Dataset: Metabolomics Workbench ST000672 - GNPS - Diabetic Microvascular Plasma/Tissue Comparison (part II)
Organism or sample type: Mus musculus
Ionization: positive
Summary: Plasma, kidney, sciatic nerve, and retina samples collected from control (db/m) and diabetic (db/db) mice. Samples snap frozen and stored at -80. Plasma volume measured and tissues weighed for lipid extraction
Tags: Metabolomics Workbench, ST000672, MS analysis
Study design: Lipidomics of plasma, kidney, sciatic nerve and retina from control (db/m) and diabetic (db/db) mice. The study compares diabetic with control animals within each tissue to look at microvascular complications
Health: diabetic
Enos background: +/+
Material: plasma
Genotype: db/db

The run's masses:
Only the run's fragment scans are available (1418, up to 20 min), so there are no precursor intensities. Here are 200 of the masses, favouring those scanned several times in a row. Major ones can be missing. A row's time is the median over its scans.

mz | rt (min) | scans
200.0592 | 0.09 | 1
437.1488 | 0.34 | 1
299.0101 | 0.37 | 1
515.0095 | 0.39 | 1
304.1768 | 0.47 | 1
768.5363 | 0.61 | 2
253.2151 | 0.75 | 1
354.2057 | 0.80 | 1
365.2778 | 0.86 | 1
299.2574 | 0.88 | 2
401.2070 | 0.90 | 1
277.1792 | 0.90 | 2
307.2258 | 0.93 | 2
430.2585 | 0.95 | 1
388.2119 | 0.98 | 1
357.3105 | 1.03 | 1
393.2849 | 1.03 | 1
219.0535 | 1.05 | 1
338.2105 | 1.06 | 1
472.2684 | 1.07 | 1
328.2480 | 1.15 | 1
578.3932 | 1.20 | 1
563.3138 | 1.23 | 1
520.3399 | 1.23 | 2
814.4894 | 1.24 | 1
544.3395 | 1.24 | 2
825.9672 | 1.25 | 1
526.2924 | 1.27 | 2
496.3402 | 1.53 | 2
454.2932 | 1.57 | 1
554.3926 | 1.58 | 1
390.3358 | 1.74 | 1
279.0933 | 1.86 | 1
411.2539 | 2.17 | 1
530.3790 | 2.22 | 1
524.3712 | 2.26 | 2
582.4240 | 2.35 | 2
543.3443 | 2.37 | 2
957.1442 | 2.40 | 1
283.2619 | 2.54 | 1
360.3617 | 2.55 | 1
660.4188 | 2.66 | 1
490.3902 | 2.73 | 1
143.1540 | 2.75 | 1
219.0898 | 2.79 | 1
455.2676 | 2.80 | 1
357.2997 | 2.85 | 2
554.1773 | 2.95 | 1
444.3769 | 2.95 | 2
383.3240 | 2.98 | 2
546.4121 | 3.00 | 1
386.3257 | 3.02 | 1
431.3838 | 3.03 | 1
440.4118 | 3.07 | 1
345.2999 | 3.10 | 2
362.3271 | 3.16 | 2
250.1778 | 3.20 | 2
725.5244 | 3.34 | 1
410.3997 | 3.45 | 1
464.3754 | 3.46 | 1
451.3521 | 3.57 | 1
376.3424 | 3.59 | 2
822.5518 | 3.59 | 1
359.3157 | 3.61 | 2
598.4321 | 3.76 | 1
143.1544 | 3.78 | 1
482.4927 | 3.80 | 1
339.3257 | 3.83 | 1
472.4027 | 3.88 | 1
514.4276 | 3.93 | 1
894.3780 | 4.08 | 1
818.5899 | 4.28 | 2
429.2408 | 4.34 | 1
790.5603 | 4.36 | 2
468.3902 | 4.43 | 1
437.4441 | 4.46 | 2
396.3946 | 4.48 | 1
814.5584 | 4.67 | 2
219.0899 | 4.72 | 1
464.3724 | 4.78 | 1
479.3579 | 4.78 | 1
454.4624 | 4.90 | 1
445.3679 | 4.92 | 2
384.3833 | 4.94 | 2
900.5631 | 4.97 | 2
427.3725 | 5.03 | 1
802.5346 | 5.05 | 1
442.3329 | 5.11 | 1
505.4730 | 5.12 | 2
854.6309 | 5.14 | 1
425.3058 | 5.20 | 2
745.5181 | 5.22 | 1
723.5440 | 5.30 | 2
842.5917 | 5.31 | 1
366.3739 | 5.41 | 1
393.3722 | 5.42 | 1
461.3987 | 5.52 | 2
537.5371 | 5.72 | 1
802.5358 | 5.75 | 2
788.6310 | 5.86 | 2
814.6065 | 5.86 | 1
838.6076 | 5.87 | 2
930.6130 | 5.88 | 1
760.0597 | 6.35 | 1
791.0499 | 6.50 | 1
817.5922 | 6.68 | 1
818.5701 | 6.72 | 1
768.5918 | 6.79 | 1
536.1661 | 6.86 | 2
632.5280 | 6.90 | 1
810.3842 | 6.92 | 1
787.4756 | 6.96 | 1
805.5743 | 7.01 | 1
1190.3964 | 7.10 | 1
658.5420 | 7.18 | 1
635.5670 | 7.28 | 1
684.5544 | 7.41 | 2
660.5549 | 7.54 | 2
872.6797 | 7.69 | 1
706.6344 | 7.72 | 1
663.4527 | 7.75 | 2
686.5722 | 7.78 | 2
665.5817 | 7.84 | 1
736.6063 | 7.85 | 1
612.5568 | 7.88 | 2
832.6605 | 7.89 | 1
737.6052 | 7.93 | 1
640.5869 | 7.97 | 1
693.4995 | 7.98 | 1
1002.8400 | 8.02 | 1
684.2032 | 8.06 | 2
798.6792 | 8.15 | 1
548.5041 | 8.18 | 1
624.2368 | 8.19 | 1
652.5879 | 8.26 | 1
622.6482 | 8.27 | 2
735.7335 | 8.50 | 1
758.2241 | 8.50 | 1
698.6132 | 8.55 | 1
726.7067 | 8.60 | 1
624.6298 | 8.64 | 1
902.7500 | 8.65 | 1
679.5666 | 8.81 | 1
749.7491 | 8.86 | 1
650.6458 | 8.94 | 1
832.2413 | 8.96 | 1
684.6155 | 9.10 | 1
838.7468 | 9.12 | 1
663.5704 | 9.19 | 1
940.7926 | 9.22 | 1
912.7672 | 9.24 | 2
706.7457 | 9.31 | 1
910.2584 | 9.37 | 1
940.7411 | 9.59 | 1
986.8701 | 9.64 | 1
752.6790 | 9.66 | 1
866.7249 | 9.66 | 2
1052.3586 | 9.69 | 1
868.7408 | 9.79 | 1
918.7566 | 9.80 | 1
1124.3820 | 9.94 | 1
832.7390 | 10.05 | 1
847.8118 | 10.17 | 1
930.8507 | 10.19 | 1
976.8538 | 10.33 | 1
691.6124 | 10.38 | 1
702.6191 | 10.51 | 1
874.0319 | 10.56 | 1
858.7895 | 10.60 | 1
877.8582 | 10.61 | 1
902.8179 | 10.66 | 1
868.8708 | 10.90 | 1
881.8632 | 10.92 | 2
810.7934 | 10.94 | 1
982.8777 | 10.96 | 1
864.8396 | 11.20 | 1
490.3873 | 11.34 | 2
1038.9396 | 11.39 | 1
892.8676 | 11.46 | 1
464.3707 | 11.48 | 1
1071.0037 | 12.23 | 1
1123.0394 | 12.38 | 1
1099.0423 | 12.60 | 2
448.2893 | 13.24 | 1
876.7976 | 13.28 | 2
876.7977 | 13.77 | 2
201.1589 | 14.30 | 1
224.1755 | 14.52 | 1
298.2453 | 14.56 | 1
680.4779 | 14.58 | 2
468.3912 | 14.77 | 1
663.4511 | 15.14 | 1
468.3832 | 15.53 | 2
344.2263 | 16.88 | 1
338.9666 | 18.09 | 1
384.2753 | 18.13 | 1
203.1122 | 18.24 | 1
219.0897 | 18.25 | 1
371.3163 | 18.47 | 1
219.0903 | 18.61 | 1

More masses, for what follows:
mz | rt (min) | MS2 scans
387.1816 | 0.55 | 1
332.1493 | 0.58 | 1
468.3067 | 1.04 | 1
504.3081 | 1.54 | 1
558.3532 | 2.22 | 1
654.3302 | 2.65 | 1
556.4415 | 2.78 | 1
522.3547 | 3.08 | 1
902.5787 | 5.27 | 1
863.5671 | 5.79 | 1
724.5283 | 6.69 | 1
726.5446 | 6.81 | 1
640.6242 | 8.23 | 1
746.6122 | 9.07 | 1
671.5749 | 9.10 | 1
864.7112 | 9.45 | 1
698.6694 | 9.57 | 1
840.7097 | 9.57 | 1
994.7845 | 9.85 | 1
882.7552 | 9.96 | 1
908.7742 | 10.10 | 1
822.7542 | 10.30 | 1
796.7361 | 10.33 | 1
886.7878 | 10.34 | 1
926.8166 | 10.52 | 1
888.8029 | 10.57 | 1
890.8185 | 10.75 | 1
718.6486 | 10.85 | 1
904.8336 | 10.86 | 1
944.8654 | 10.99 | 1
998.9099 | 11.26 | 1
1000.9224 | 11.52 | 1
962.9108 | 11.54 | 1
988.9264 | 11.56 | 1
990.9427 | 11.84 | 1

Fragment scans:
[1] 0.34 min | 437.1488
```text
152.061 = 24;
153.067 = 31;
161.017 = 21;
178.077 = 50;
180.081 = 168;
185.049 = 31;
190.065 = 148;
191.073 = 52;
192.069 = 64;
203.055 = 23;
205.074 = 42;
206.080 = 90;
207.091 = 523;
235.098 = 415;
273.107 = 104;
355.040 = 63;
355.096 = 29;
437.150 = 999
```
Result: Putatively Losartan carboxylic acid (C22H21ClN6O2, [M+H]+): CCCCc1nc(Cl)c(C(=O)O)n1Cc1ccc(-c2ccccc2-c2nn[nH]n2)cc1

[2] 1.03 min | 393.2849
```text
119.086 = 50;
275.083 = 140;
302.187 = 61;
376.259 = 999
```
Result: Assigned product ions: 376.259 C21H34N3O3+, 119.086 C9H11+. Tentatively CC(C)(C)C(=O)Nc1cc(NC(=O)C(C)(C)C)cc(NC(=O)C(C)(C)C)c1 or a related isomer (C21H33N3O3, [M+NH4]+). (p = 0.51). Class: Benzene and substituted derivatives.
Chance of each structure for C21H33N3O3 [M+NH4]+: CC(C)(C)C(=O)Nc1cc(NC(=O)C(C)(C)C)cc(NC(=O)C(C)(C)C)c1, p=0.37; N-[3,5-bis(2-methylbutanoylamino)phenyl]-2-methylbutanamide, CCC(C)C(=O)Nc1cc(NC(=O)C(C)CC)cc(NC(=O)C(C)CC)c1, p=0.05; none of these, p=0.58

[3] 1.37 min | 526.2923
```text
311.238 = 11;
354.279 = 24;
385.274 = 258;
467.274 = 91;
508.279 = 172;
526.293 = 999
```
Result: Level 3: LPE 22:6 | C27H44NO7P | [M+H]+.

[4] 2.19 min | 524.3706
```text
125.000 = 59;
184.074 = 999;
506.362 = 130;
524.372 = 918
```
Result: Peaks explained: 506.362 C26H53NO6P+, 184.074 C5H15NO4P+, 125.000 C2H6O4P+. Level 3: LPC 18:0 | C26H54NO7P | [M+H]+.

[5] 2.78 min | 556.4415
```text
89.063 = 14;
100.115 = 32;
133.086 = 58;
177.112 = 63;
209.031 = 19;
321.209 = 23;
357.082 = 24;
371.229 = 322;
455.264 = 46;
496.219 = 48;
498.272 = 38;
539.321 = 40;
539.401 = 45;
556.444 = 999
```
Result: Peaks explained: 371.229 C16H35O9+, 177.112 C8H17O4+, 133.086 C6H13O3+. Tentatively Octaethylene glycol monododecyl ether, CCCCCCCCCCCCOCCOCCOCCOCCOCCOCCOCCOCCO or a related isomer (C28H58O9, [M+NH4]+). (p = 0.52)

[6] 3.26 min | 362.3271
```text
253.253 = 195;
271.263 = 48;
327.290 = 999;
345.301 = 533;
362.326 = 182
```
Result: Peaks explained: 345.301 C20H41O4+, 327.290 C20H39O3+, 253.253 C17H33O+. Likely the lipid MG 17:0 (C20H40O4, [M+NH4]+). (p = 0.83)

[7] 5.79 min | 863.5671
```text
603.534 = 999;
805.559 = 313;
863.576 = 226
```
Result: Likely the lipid PI 36:2 (C45H83O13P, [M+H]+). This scan alone may not settle the call. (p = 0.70)

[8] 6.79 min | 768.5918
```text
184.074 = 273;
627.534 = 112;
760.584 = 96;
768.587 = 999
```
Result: Assigned ions: 627.534 C41H71O4+, 184.074 C5H15NO4P+. Lipid: PC O-36:4 (C44H82NO7P, [M+H]+).

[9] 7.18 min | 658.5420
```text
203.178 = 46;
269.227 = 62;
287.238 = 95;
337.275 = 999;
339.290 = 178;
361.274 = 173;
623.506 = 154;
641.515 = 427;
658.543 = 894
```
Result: Assigned product ions: 641.515 C41H69O5+, 623.506 C41H67O4+, 361.274 C23H37O3+, 339.290 C21H39O3+, 337.275 C21H37O3+, 287.238 C20H31O+. [M+NH4]+ of DG 18:2_20:4, C41H68O5 (rule-based lipid annotation).

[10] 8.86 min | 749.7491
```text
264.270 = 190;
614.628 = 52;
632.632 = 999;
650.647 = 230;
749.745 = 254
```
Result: Fragments: 650.647 C42H84NO3+, 632.632 C42H82NO2+, 264.270 C18H34N+. Lipid Cer 48:2;O2 (C48H93NO3, [M+NH4]+); chains and positions are not fixed. (p = 0.91)

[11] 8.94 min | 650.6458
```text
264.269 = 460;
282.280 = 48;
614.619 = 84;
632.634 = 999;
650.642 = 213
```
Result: Assigned ions: 632.634 C42H82NO2+, 282.280 C18H36NO+, 264.269 C18H34N+. ceramide; Cer 18:1;O2/24:0; C42H83NO3; [M+H]+. Double-bond positions are not determined.

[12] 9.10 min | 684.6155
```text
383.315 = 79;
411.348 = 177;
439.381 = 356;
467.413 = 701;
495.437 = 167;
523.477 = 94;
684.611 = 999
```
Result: Assigned product ions: 523.477 C33H63O4+, 467.413 C29H55O4+, 439.381 C27H51O4+, 411.348 C25H47O4+. Level 3: TG 38:0 | C41H78O6 | [M+NH4]+.

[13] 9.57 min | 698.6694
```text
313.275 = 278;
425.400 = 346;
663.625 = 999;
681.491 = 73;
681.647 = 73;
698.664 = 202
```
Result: Peaks explained: 425.400 C27H53O3+, 313.275 C19H37O3+. diacylglycerol; DG 16:0_24:0; C43H84O5; [M+NH4]+.

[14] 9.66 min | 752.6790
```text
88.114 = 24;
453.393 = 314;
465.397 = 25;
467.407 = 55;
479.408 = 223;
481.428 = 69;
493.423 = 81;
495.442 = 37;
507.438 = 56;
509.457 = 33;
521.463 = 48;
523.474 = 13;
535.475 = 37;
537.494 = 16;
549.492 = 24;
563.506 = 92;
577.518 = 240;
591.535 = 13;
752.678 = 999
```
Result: Assigned product ions: 577.518 C37H69O4+, 563.506 C36H67O4+, 481.428 C30H57O4+, 453.393 C28H53O4+. triacylglycerol; TG 43:1; C46H86O6; [M+NH4]+.

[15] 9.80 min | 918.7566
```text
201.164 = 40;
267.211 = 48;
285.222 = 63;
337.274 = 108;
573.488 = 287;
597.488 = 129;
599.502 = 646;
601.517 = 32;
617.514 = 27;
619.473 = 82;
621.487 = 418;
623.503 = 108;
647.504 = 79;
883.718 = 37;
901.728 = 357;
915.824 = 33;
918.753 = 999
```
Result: Assigned ions: 621.487 C41H65O4+, 599.502 C39H67O4+. Level 3: TG 56:9 | C59H96O6 | [M+NH4]+.

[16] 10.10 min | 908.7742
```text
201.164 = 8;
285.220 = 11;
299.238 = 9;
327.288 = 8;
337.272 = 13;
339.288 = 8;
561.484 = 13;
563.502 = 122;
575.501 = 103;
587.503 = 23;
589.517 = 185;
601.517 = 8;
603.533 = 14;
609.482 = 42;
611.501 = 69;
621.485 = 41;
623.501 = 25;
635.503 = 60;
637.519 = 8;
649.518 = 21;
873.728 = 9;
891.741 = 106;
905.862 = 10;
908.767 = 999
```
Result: Assigned product ions: 891.741 C58H99O6+, 563.502 C36H67O4+. Level 3: TG 55:7 | C58H98O6 | [M+NH4]+.

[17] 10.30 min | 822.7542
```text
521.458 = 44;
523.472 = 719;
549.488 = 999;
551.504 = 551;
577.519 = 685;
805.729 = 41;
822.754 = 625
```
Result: Assigned ions: 577.519 C37H69O4+, 551.504 C35H67O4+, 549.488 C35H65O4+, 523.472 C33H63O4+. Level 3: TG 48:1 | C51H96O6 | [M+NH4]+.

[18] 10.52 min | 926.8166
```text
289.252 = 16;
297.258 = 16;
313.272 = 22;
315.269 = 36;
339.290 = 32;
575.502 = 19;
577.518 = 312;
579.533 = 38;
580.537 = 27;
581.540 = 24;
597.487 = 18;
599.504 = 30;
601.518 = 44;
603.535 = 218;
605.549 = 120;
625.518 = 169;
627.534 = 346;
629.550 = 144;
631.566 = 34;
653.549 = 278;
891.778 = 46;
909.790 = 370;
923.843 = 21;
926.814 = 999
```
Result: Peaks explained: 909.790 C59H105O6+, 653.549 C43H73O4+, 627.534 C41H71O4+, 625.518 C41H69O4+, 603.535 C39H71O4+, 577.518 C37H69O4+. [M+NH4]+ of TG 56:5, C59H104O6 (rule-based lipid annotation).

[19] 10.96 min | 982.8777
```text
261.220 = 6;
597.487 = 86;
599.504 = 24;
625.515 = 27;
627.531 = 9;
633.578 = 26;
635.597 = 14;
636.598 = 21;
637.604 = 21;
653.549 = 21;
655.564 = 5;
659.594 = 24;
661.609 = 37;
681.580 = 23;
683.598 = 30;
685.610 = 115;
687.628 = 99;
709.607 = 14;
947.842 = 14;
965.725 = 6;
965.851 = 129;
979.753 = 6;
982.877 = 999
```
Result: Assigned product ions: 965.851 C63H113O6+, 687.628 C45H83O4+. Lipid: TG 60:5 (C63H112O6, [M+NH4]+).

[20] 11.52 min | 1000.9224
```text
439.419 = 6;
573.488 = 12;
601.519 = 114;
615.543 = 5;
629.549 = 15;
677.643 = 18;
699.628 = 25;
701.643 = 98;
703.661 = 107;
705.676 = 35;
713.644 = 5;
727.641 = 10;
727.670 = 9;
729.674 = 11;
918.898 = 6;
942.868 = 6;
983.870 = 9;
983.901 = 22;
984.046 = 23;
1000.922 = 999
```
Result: Assigned product ions: 983.901 C64H119O6+, 705.676 C46H89O4+, 703.661 C46H87O4+, 701.643 C46H85O4+, 699.628 C46H83O4+, 601.519 C39H69O4+. [M+NH4]+ of TG 61:3, C64H118O6 (rule-based lipid annotation).

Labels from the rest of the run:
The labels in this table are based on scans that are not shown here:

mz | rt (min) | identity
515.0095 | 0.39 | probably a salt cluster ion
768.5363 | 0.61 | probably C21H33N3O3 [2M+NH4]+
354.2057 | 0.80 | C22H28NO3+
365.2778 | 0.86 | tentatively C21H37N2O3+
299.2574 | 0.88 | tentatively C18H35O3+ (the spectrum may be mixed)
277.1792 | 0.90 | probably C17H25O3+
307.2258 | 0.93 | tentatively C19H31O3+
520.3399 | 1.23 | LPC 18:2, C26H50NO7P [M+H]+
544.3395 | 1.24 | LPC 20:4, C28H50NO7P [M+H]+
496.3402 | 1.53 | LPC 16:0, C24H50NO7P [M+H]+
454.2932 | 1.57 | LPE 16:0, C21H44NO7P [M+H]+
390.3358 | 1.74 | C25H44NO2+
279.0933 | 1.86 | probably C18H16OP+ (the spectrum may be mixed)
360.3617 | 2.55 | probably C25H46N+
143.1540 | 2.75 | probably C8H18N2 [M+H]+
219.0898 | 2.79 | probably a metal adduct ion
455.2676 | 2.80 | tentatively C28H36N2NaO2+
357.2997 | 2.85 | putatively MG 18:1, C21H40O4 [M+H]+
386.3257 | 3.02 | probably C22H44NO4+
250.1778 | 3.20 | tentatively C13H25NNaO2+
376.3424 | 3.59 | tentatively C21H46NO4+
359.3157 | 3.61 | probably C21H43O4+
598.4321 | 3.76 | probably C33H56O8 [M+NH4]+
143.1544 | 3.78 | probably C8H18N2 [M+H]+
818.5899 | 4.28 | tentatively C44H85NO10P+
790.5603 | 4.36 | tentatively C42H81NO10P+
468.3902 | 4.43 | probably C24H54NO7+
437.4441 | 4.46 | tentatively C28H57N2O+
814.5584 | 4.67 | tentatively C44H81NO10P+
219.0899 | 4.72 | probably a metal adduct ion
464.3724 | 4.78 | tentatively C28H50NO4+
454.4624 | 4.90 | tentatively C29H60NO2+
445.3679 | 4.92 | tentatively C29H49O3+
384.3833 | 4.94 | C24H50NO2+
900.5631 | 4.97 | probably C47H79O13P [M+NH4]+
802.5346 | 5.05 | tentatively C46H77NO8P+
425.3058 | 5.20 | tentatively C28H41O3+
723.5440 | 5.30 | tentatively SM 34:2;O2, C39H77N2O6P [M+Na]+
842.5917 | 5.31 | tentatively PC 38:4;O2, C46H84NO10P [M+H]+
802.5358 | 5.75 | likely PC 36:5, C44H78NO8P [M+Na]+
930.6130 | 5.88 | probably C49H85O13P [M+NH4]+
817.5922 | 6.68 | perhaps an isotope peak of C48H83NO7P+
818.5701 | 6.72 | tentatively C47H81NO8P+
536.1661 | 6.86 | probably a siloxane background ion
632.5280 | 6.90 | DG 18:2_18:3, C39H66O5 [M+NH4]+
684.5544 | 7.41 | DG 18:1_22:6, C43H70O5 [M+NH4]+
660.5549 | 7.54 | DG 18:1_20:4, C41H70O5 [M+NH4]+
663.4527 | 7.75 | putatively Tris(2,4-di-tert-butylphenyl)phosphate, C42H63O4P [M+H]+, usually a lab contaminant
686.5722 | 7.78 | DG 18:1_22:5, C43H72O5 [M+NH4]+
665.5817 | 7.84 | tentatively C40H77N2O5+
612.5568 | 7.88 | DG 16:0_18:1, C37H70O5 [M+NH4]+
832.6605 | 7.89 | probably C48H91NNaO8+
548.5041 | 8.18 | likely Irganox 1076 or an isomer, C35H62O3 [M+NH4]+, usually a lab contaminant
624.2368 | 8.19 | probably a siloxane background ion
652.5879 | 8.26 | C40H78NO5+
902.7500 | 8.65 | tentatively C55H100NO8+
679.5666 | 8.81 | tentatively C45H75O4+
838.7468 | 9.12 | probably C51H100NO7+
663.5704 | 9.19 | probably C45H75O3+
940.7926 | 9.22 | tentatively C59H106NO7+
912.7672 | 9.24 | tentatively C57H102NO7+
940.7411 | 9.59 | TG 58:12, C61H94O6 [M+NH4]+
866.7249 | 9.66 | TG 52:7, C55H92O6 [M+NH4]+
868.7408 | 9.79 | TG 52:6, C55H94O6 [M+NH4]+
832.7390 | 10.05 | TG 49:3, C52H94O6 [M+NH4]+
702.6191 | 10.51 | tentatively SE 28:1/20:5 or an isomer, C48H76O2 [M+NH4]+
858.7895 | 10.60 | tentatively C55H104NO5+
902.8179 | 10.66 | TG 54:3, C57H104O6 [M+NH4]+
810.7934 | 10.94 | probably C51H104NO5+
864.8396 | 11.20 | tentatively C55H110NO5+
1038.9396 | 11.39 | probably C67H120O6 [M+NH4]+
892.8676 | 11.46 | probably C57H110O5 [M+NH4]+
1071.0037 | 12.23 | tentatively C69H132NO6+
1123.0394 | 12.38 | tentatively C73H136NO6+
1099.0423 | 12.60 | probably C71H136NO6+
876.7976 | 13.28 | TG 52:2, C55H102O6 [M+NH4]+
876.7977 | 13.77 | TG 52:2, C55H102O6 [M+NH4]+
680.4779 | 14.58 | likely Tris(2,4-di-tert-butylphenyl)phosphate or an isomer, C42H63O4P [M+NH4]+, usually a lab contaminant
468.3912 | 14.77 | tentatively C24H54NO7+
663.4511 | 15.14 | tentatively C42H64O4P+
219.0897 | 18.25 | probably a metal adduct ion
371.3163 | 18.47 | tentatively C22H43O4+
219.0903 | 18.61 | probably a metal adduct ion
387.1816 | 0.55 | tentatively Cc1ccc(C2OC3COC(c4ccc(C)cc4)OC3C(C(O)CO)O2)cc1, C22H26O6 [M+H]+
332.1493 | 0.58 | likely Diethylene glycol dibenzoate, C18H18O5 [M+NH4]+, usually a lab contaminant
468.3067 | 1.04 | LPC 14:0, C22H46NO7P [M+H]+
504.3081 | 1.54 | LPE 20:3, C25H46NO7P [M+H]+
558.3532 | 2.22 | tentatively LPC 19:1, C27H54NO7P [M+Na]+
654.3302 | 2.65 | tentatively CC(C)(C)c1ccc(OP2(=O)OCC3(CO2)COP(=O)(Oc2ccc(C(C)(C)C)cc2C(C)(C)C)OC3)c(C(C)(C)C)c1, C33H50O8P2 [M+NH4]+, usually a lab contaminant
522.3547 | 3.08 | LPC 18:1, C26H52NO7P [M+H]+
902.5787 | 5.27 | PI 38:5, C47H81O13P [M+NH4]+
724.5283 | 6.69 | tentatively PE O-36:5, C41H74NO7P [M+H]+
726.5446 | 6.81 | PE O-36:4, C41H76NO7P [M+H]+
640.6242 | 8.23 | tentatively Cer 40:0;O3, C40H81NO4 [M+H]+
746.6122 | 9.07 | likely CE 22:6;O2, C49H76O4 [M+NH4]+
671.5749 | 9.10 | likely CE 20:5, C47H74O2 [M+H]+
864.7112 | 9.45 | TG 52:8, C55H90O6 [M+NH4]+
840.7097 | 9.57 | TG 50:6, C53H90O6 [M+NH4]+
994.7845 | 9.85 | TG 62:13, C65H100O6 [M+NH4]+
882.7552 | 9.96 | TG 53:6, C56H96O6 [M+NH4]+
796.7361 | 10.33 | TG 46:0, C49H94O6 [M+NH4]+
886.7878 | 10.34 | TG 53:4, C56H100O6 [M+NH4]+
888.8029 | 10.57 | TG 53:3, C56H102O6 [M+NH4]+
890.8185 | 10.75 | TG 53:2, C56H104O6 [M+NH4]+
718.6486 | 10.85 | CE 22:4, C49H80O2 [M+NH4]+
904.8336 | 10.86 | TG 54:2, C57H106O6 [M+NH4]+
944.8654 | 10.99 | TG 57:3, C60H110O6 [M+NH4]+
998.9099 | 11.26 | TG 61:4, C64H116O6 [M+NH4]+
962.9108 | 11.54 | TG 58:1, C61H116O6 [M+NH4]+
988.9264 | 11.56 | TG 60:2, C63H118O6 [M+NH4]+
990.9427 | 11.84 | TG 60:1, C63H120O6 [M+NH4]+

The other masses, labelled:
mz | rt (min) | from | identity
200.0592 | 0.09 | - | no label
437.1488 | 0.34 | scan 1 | putatively Losartan carboxylic acid, C22H21ClN6O2 [M+H]+
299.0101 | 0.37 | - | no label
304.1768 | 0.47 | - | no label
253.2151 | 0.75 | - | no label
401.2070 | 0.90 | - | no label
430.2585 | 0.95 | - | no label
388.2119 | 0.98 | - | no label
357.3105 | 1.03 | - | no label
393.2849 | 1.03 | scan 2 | tentatively CC(C)(C)C(=O)Nc1cc(NC(=O)C(C)(C)C)cc(NC(=O)C(C)(C)C)c1 or an isomer, C21H33N3O3 [M+NH4]+, usually a lab contaminant
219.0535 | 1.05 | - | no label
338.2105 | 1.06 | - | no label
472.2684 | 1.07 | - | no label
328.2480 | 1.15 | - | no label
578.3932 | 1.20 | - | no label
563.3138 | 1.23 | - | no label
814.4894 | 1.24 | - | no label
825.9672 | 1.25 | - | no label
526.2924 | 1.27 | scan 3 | LPE 22:6, C27H44NO7P [M+H]+
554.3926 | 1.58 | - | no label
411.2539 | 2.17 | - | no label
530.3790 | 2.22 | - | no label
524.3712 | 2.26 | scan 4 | LPC 18:0, C26H54NO7P [M+H]+
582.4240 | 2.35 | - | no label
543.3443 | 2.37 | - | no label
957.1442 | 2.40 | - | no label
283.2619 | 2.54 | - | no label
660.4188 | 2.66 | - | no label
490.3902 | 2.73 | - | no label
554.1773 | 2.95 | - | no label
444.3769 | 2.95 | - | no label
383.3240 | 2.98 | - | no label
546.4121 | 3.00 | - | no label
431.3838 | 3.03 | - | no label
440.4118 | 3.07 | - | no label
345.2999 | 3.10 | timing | probably [M+H]+ of the molecule that gives 362.3271 (likely MG 17:0)
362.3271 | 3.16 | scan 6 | likely MG 17:0, C20H40O4 [M+NH4]+
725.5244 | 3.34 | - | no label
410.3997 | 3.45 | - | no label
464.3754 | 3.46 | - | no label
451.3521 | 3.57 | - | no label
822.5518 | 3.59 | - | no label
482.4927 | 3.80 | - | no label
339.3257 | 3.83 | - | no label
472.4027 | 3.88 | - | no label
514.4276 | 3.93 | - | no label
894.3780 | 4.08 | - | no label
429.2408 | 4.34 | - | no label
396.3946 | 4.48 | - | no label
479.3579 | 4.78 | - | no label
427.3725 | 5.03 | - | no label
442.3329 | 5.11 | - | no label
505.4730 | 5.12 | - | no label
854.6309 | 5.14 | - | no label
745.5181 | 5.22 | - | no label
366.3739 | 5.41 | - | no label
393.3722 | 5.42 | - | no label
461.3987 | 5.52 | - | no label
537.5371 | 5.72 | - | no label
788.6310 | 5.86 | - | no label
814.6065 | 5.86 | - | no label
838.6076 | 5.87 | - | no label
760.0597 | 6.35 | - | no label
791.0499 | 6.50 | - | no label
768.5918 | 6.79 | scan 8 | PC O-36:4, C44H82NO7P [M+H]+
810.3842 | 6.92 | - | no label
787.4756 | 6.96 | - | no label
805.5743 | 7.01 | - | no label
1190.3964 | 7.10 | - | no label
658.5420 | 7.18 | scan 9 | DG 18:2_20:4, C41H68O5 [M+NH4]+
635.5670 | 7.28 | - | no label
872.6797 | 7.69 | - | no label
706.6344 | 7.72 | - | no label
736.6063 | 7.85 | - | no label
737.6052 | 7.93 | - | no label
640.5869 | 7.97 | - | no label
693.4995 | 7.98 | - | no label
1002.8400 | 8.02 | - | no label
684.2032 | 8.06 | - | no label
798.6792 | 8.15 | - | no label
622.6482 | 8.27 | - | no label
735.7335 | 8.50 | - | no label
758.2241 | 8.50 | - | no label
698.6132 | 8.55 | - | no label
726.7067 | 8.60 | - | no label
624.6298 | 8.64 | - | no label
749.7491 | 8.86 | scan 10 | Cer 48:2;O2, C48H93NO3 [M+NH4]+
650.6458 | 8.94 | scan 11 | Cer 18:1;O2/24:0, C42H83NO3 [M+H]+
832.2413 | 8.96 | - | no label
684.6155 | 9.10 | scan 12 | TG 38:0, C41H78O6 [M+NH4]+
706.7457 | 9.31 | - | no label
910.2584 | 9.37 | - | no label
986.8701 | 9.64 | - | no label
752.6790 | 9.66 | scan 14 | TG 43:1, C46H86O6 [M+NH4]+
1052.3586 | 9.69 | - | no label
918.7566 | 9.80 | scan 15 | TG 56:9, C59H96O6 [M+NH4]+
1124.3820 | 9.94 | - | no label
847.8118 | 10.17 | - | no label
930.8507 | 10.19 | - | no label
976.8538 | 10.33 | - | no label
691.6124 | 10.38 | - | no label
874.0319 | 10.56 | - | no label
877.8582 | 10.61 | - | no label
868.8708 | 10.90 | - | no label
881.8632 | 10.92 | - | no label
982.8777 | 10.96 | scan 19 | TG 60:5, C63H112O6 [M+NH4]+
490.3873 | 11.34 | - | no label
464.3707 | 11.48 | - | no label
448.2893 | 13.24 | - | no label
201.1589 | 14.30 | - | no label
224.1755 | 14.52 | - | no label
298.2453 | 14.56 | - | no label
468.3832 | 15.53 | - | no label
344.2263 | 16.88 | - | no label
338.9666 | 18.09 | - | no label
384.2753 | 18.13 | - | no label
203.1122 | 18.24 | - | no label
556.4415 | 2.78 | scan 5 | tentatively Octaethylene glycol monododecyl ether or an isomer, C28H58O9 [M+NH4]+, usually a lab contaminant
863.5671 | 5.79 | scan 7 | likely PI 36:2, C45H83O13P [M+H]+
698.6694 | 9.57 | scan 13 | DG 16:0_24:0, C43H84O5 [M+NH4]+
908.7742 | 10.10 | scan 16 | TG 55:7, C58H98O6 [M+NH4]+
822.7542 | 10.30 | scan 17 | TG 48:1, C51H96O6 [M+NH4]+
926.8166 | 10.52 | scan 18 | TG 56:5, C59H104O6 [M+NH4]+
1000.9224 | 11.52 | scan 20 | TG 61:3, C64H118O6 [M+NH4]+

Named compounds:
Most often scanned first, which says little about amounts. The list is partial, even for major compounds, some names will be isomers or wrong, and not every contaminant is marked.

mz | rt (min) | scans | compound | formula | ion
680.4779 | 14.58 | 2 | likely Tris(2,4-di-tert-butylphenyl)phosphate or an isomer, usually a lab contaminant | C42H63O4P | [M+NH4]+
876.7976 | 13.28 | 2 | TG 52:2 | C55H102O6 | [M+NH4]+
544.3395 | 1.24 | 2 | LPC 20:4 | C28H50NO7P | [M+H]+
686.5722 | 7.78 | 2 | DG 18:1_22:5 | C43H72O5 | [M+NH4]+
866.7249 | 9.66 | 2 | TG 52:7 | C55H92O6 | [M+NH4]+
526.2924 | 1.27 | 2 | LPE 22:6 | C27H44NO7P | [M+H]+
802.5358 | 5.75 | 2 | likely PC 36:5 | C44H78NO8P | [M+Na]+
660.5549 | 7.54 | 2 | DG 18:1_20:4 | C41H70O5 | [M+NH4]+
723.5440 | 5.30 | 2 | tentatively SM 34:2;O2 | C39H77N2O6P | [M+Na]+
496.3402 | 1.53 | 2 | LPC 16:0 | C24H50NO7P | [M+H]+
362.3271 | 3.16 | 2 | likely MG 17:0 | C20H40O4 | [M+NH4]+
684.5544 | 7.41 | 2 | DG 18:1_22:6 | C43H70O5 | [M+NH4]+
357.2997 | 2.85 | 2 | putatively MG 18:1 | C21H40O4 | [M+H]+
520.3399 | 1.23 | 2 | LPC 18:2 | C26H50NO7P | [M+H]+
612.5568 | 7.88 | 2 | DG 16:0_18:1 | C37H70O5 | [M+NH4]+
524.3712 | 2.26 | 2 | LPC 18:0 | C26H54NO7P | [M+H]+
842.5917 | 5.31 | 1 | tentatively PC 38:4;O2 | C46H84NO10P | [M+H]+
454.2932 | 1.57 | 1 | LPE 16:0 | C21H44NO7P | [M+H]+
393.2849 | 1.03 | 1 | tentatively CC(C)(C)C(=O)Nc1cc(NC(=O)C(C)(C)C)cc(NC(=O)C(C)(C)C)c1 or an isomer, usually a lab contaminant | C21H33N3O3 | [M+NH4]+
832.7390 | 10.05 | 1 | TG 49:3 | C52H94O6 | [M+NH4]+
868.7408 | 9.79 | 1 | TG 52:6 | C55H94O6 | [M+NH4]+
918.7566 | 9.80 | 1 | TG 56:9 | C59H96O6 | [M+NH4]+
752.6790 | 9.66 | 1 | TG 43:1 | C46H86O6 | [M+NH4]+
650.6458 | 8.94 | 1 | Cer 18:1;O2/24:0 | C42H83NO3 | [M+H]+
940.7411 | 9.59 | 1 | TG 58:12 | C61H94O6 | [M+NH4]+
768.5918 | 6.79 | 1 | PC O-36:4 | C44H82NO7P | [M+H]+
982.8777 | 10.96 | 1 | TG 60:5 | C63H112O6 | [M+NH4]+
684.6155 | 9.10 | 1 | TG 38:0 | C41H78O6 | [M+NH4]+
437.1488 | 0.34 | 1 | putatively Losartan carboxylic acid | C22H21ClN6O2 | [M+H]+
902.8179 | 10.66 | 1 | TG 54:3 | C57H104O6 | [M+NH4]+
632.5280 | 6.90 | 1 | DG 18:2_18:3 | C39H66O5 | [M+NH4]+
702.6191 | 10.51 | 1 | tentatively SE 28:1/20:5 or an isomer | C48H76O2 | [M+NH4]+
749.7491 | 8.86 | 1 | Cer 48:2;O2 | C48H93NO3 | [M+NH4]+
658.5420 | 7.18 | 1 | DG 18:2_20:4 | C41H68O5 | [M+NH4]+
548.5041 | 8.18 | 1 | likely Irganox 1076 or an isomer, usually a lab contaminant | C35H62O3 | [M+NH4]+
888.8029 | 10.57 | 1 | TG 53:3 | C56H102O6 | [M+NH4]+
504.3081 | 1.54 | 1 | LPE 20:3 | C25H46NO7P | [M+H]+
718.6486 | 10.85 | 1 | CE 22:4 | C49H80O2 | [M+NH4]+
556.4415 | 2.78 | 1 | tentatively Octaethylene glycol monododecyl ether or an isomer, usually a lab contaminant | C28H58O9 | [M+NH4]+
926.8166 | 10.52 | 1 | TG 56:5 | C59H104O6 | [M+NH4]+
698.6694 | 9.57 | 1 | DG 16:0_24:0 | C43H84O5 | [M+NH4]+
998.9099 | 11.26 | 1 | TG 61:4 | C64H116O6 | [M+NH4]+
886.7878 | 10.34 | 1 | TG 53:4 | C56H100O6 | [M+NH4]+
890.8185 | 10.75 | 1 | TG 53:2 | C56H104O6 | [M+NH4]+
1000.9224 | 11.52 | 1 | TG 61:3 | C64H118O6 | [M+NH4]+
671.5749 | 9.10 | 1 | likely CE 20:5 | C47H74O2 | [M+H]+
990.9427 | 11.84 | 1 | TG 60:1 | C63H120O6 | [M+NH4]+
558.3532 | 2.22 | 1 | tentatively LPC 19:1 | C27H54NO7P | [M+Na]+
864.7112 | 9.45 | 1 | TG 52:8 | C55H90O6 | [M+NH4]+
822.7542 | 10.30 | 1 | TG 48:1 | C51H96O6 | [M+NH4]+
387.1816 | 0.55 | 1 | tentatively Cc1ccc(C2OC3COC(c4ccc(C)cc4)OC3C(C(O)CO)O2)cc1 | C22H26O6 | [M+H]+
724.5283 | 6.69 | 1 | tentatively PE O-36:5 | C41H74NO7P | [M+H]+
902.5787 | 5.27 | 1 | PI 38:5 | C47H81O13P | [M+NH4]+
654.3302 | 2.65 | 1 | tentatively CC(C)(C)c1ccc(OP2(=O)OCC3(CO2)COP(=O)(Oc2ccc(C(C)(C)C)cc2C(C)(C)C)OC3)c(C(C)(C)C)c1, usually a lab contaminant | C33H50O8P2 | [M+NH4]+
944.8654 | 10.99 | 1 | TG 57:3 | C60H110O6 | [M+NH4]+
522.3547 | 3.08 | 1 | LPC 18:1 | C26H52NO7P | [M+H]+
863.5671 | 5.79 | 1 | likely PI 36:2 | C45H83O13P | [M+H]+
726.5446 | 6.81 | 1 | PE O-36:4 | C41H76NO7P | [M+H]+
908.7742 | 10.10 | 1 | TG 55:7 | C58H98O6 | [M+NH4]+
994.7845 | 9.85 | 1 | TG 62:13 | C65H100O6 | [M+NH4]+
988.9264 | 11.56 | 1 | TG 60:2 | C63H118O6 | [M+NH4]+
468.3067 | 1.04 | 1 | LPC 14:0 | C22H46NO7P | [M+H]+
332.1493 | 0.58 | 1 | likely Diethylene glycol dibenzoate, usually a lab contaminant | C18H18O5 | [M+NH4]+
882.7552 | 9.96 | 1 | TG 53:6 | C56H96O6 | [M+NH4]+
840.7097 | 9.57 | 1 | TG 50:6 | C53H90O6 | [M+NH4]+
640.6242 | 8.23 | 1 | tentatively Cer 40:0;O3 | C40H81NO4 | [M+H]+
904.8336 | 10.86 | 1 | TG 54:2 | C57H106O6 | [M+NH4]+
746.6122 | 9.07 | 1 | likely CE 22:6;O2 | C49H76O4 | [M+NH4]+
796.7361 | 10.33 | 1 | TG 46:0 | C49H94O6 | [M+NH4]+
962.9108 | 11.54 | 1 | TG 58:1 | C61H116O6 | [M+NH4]+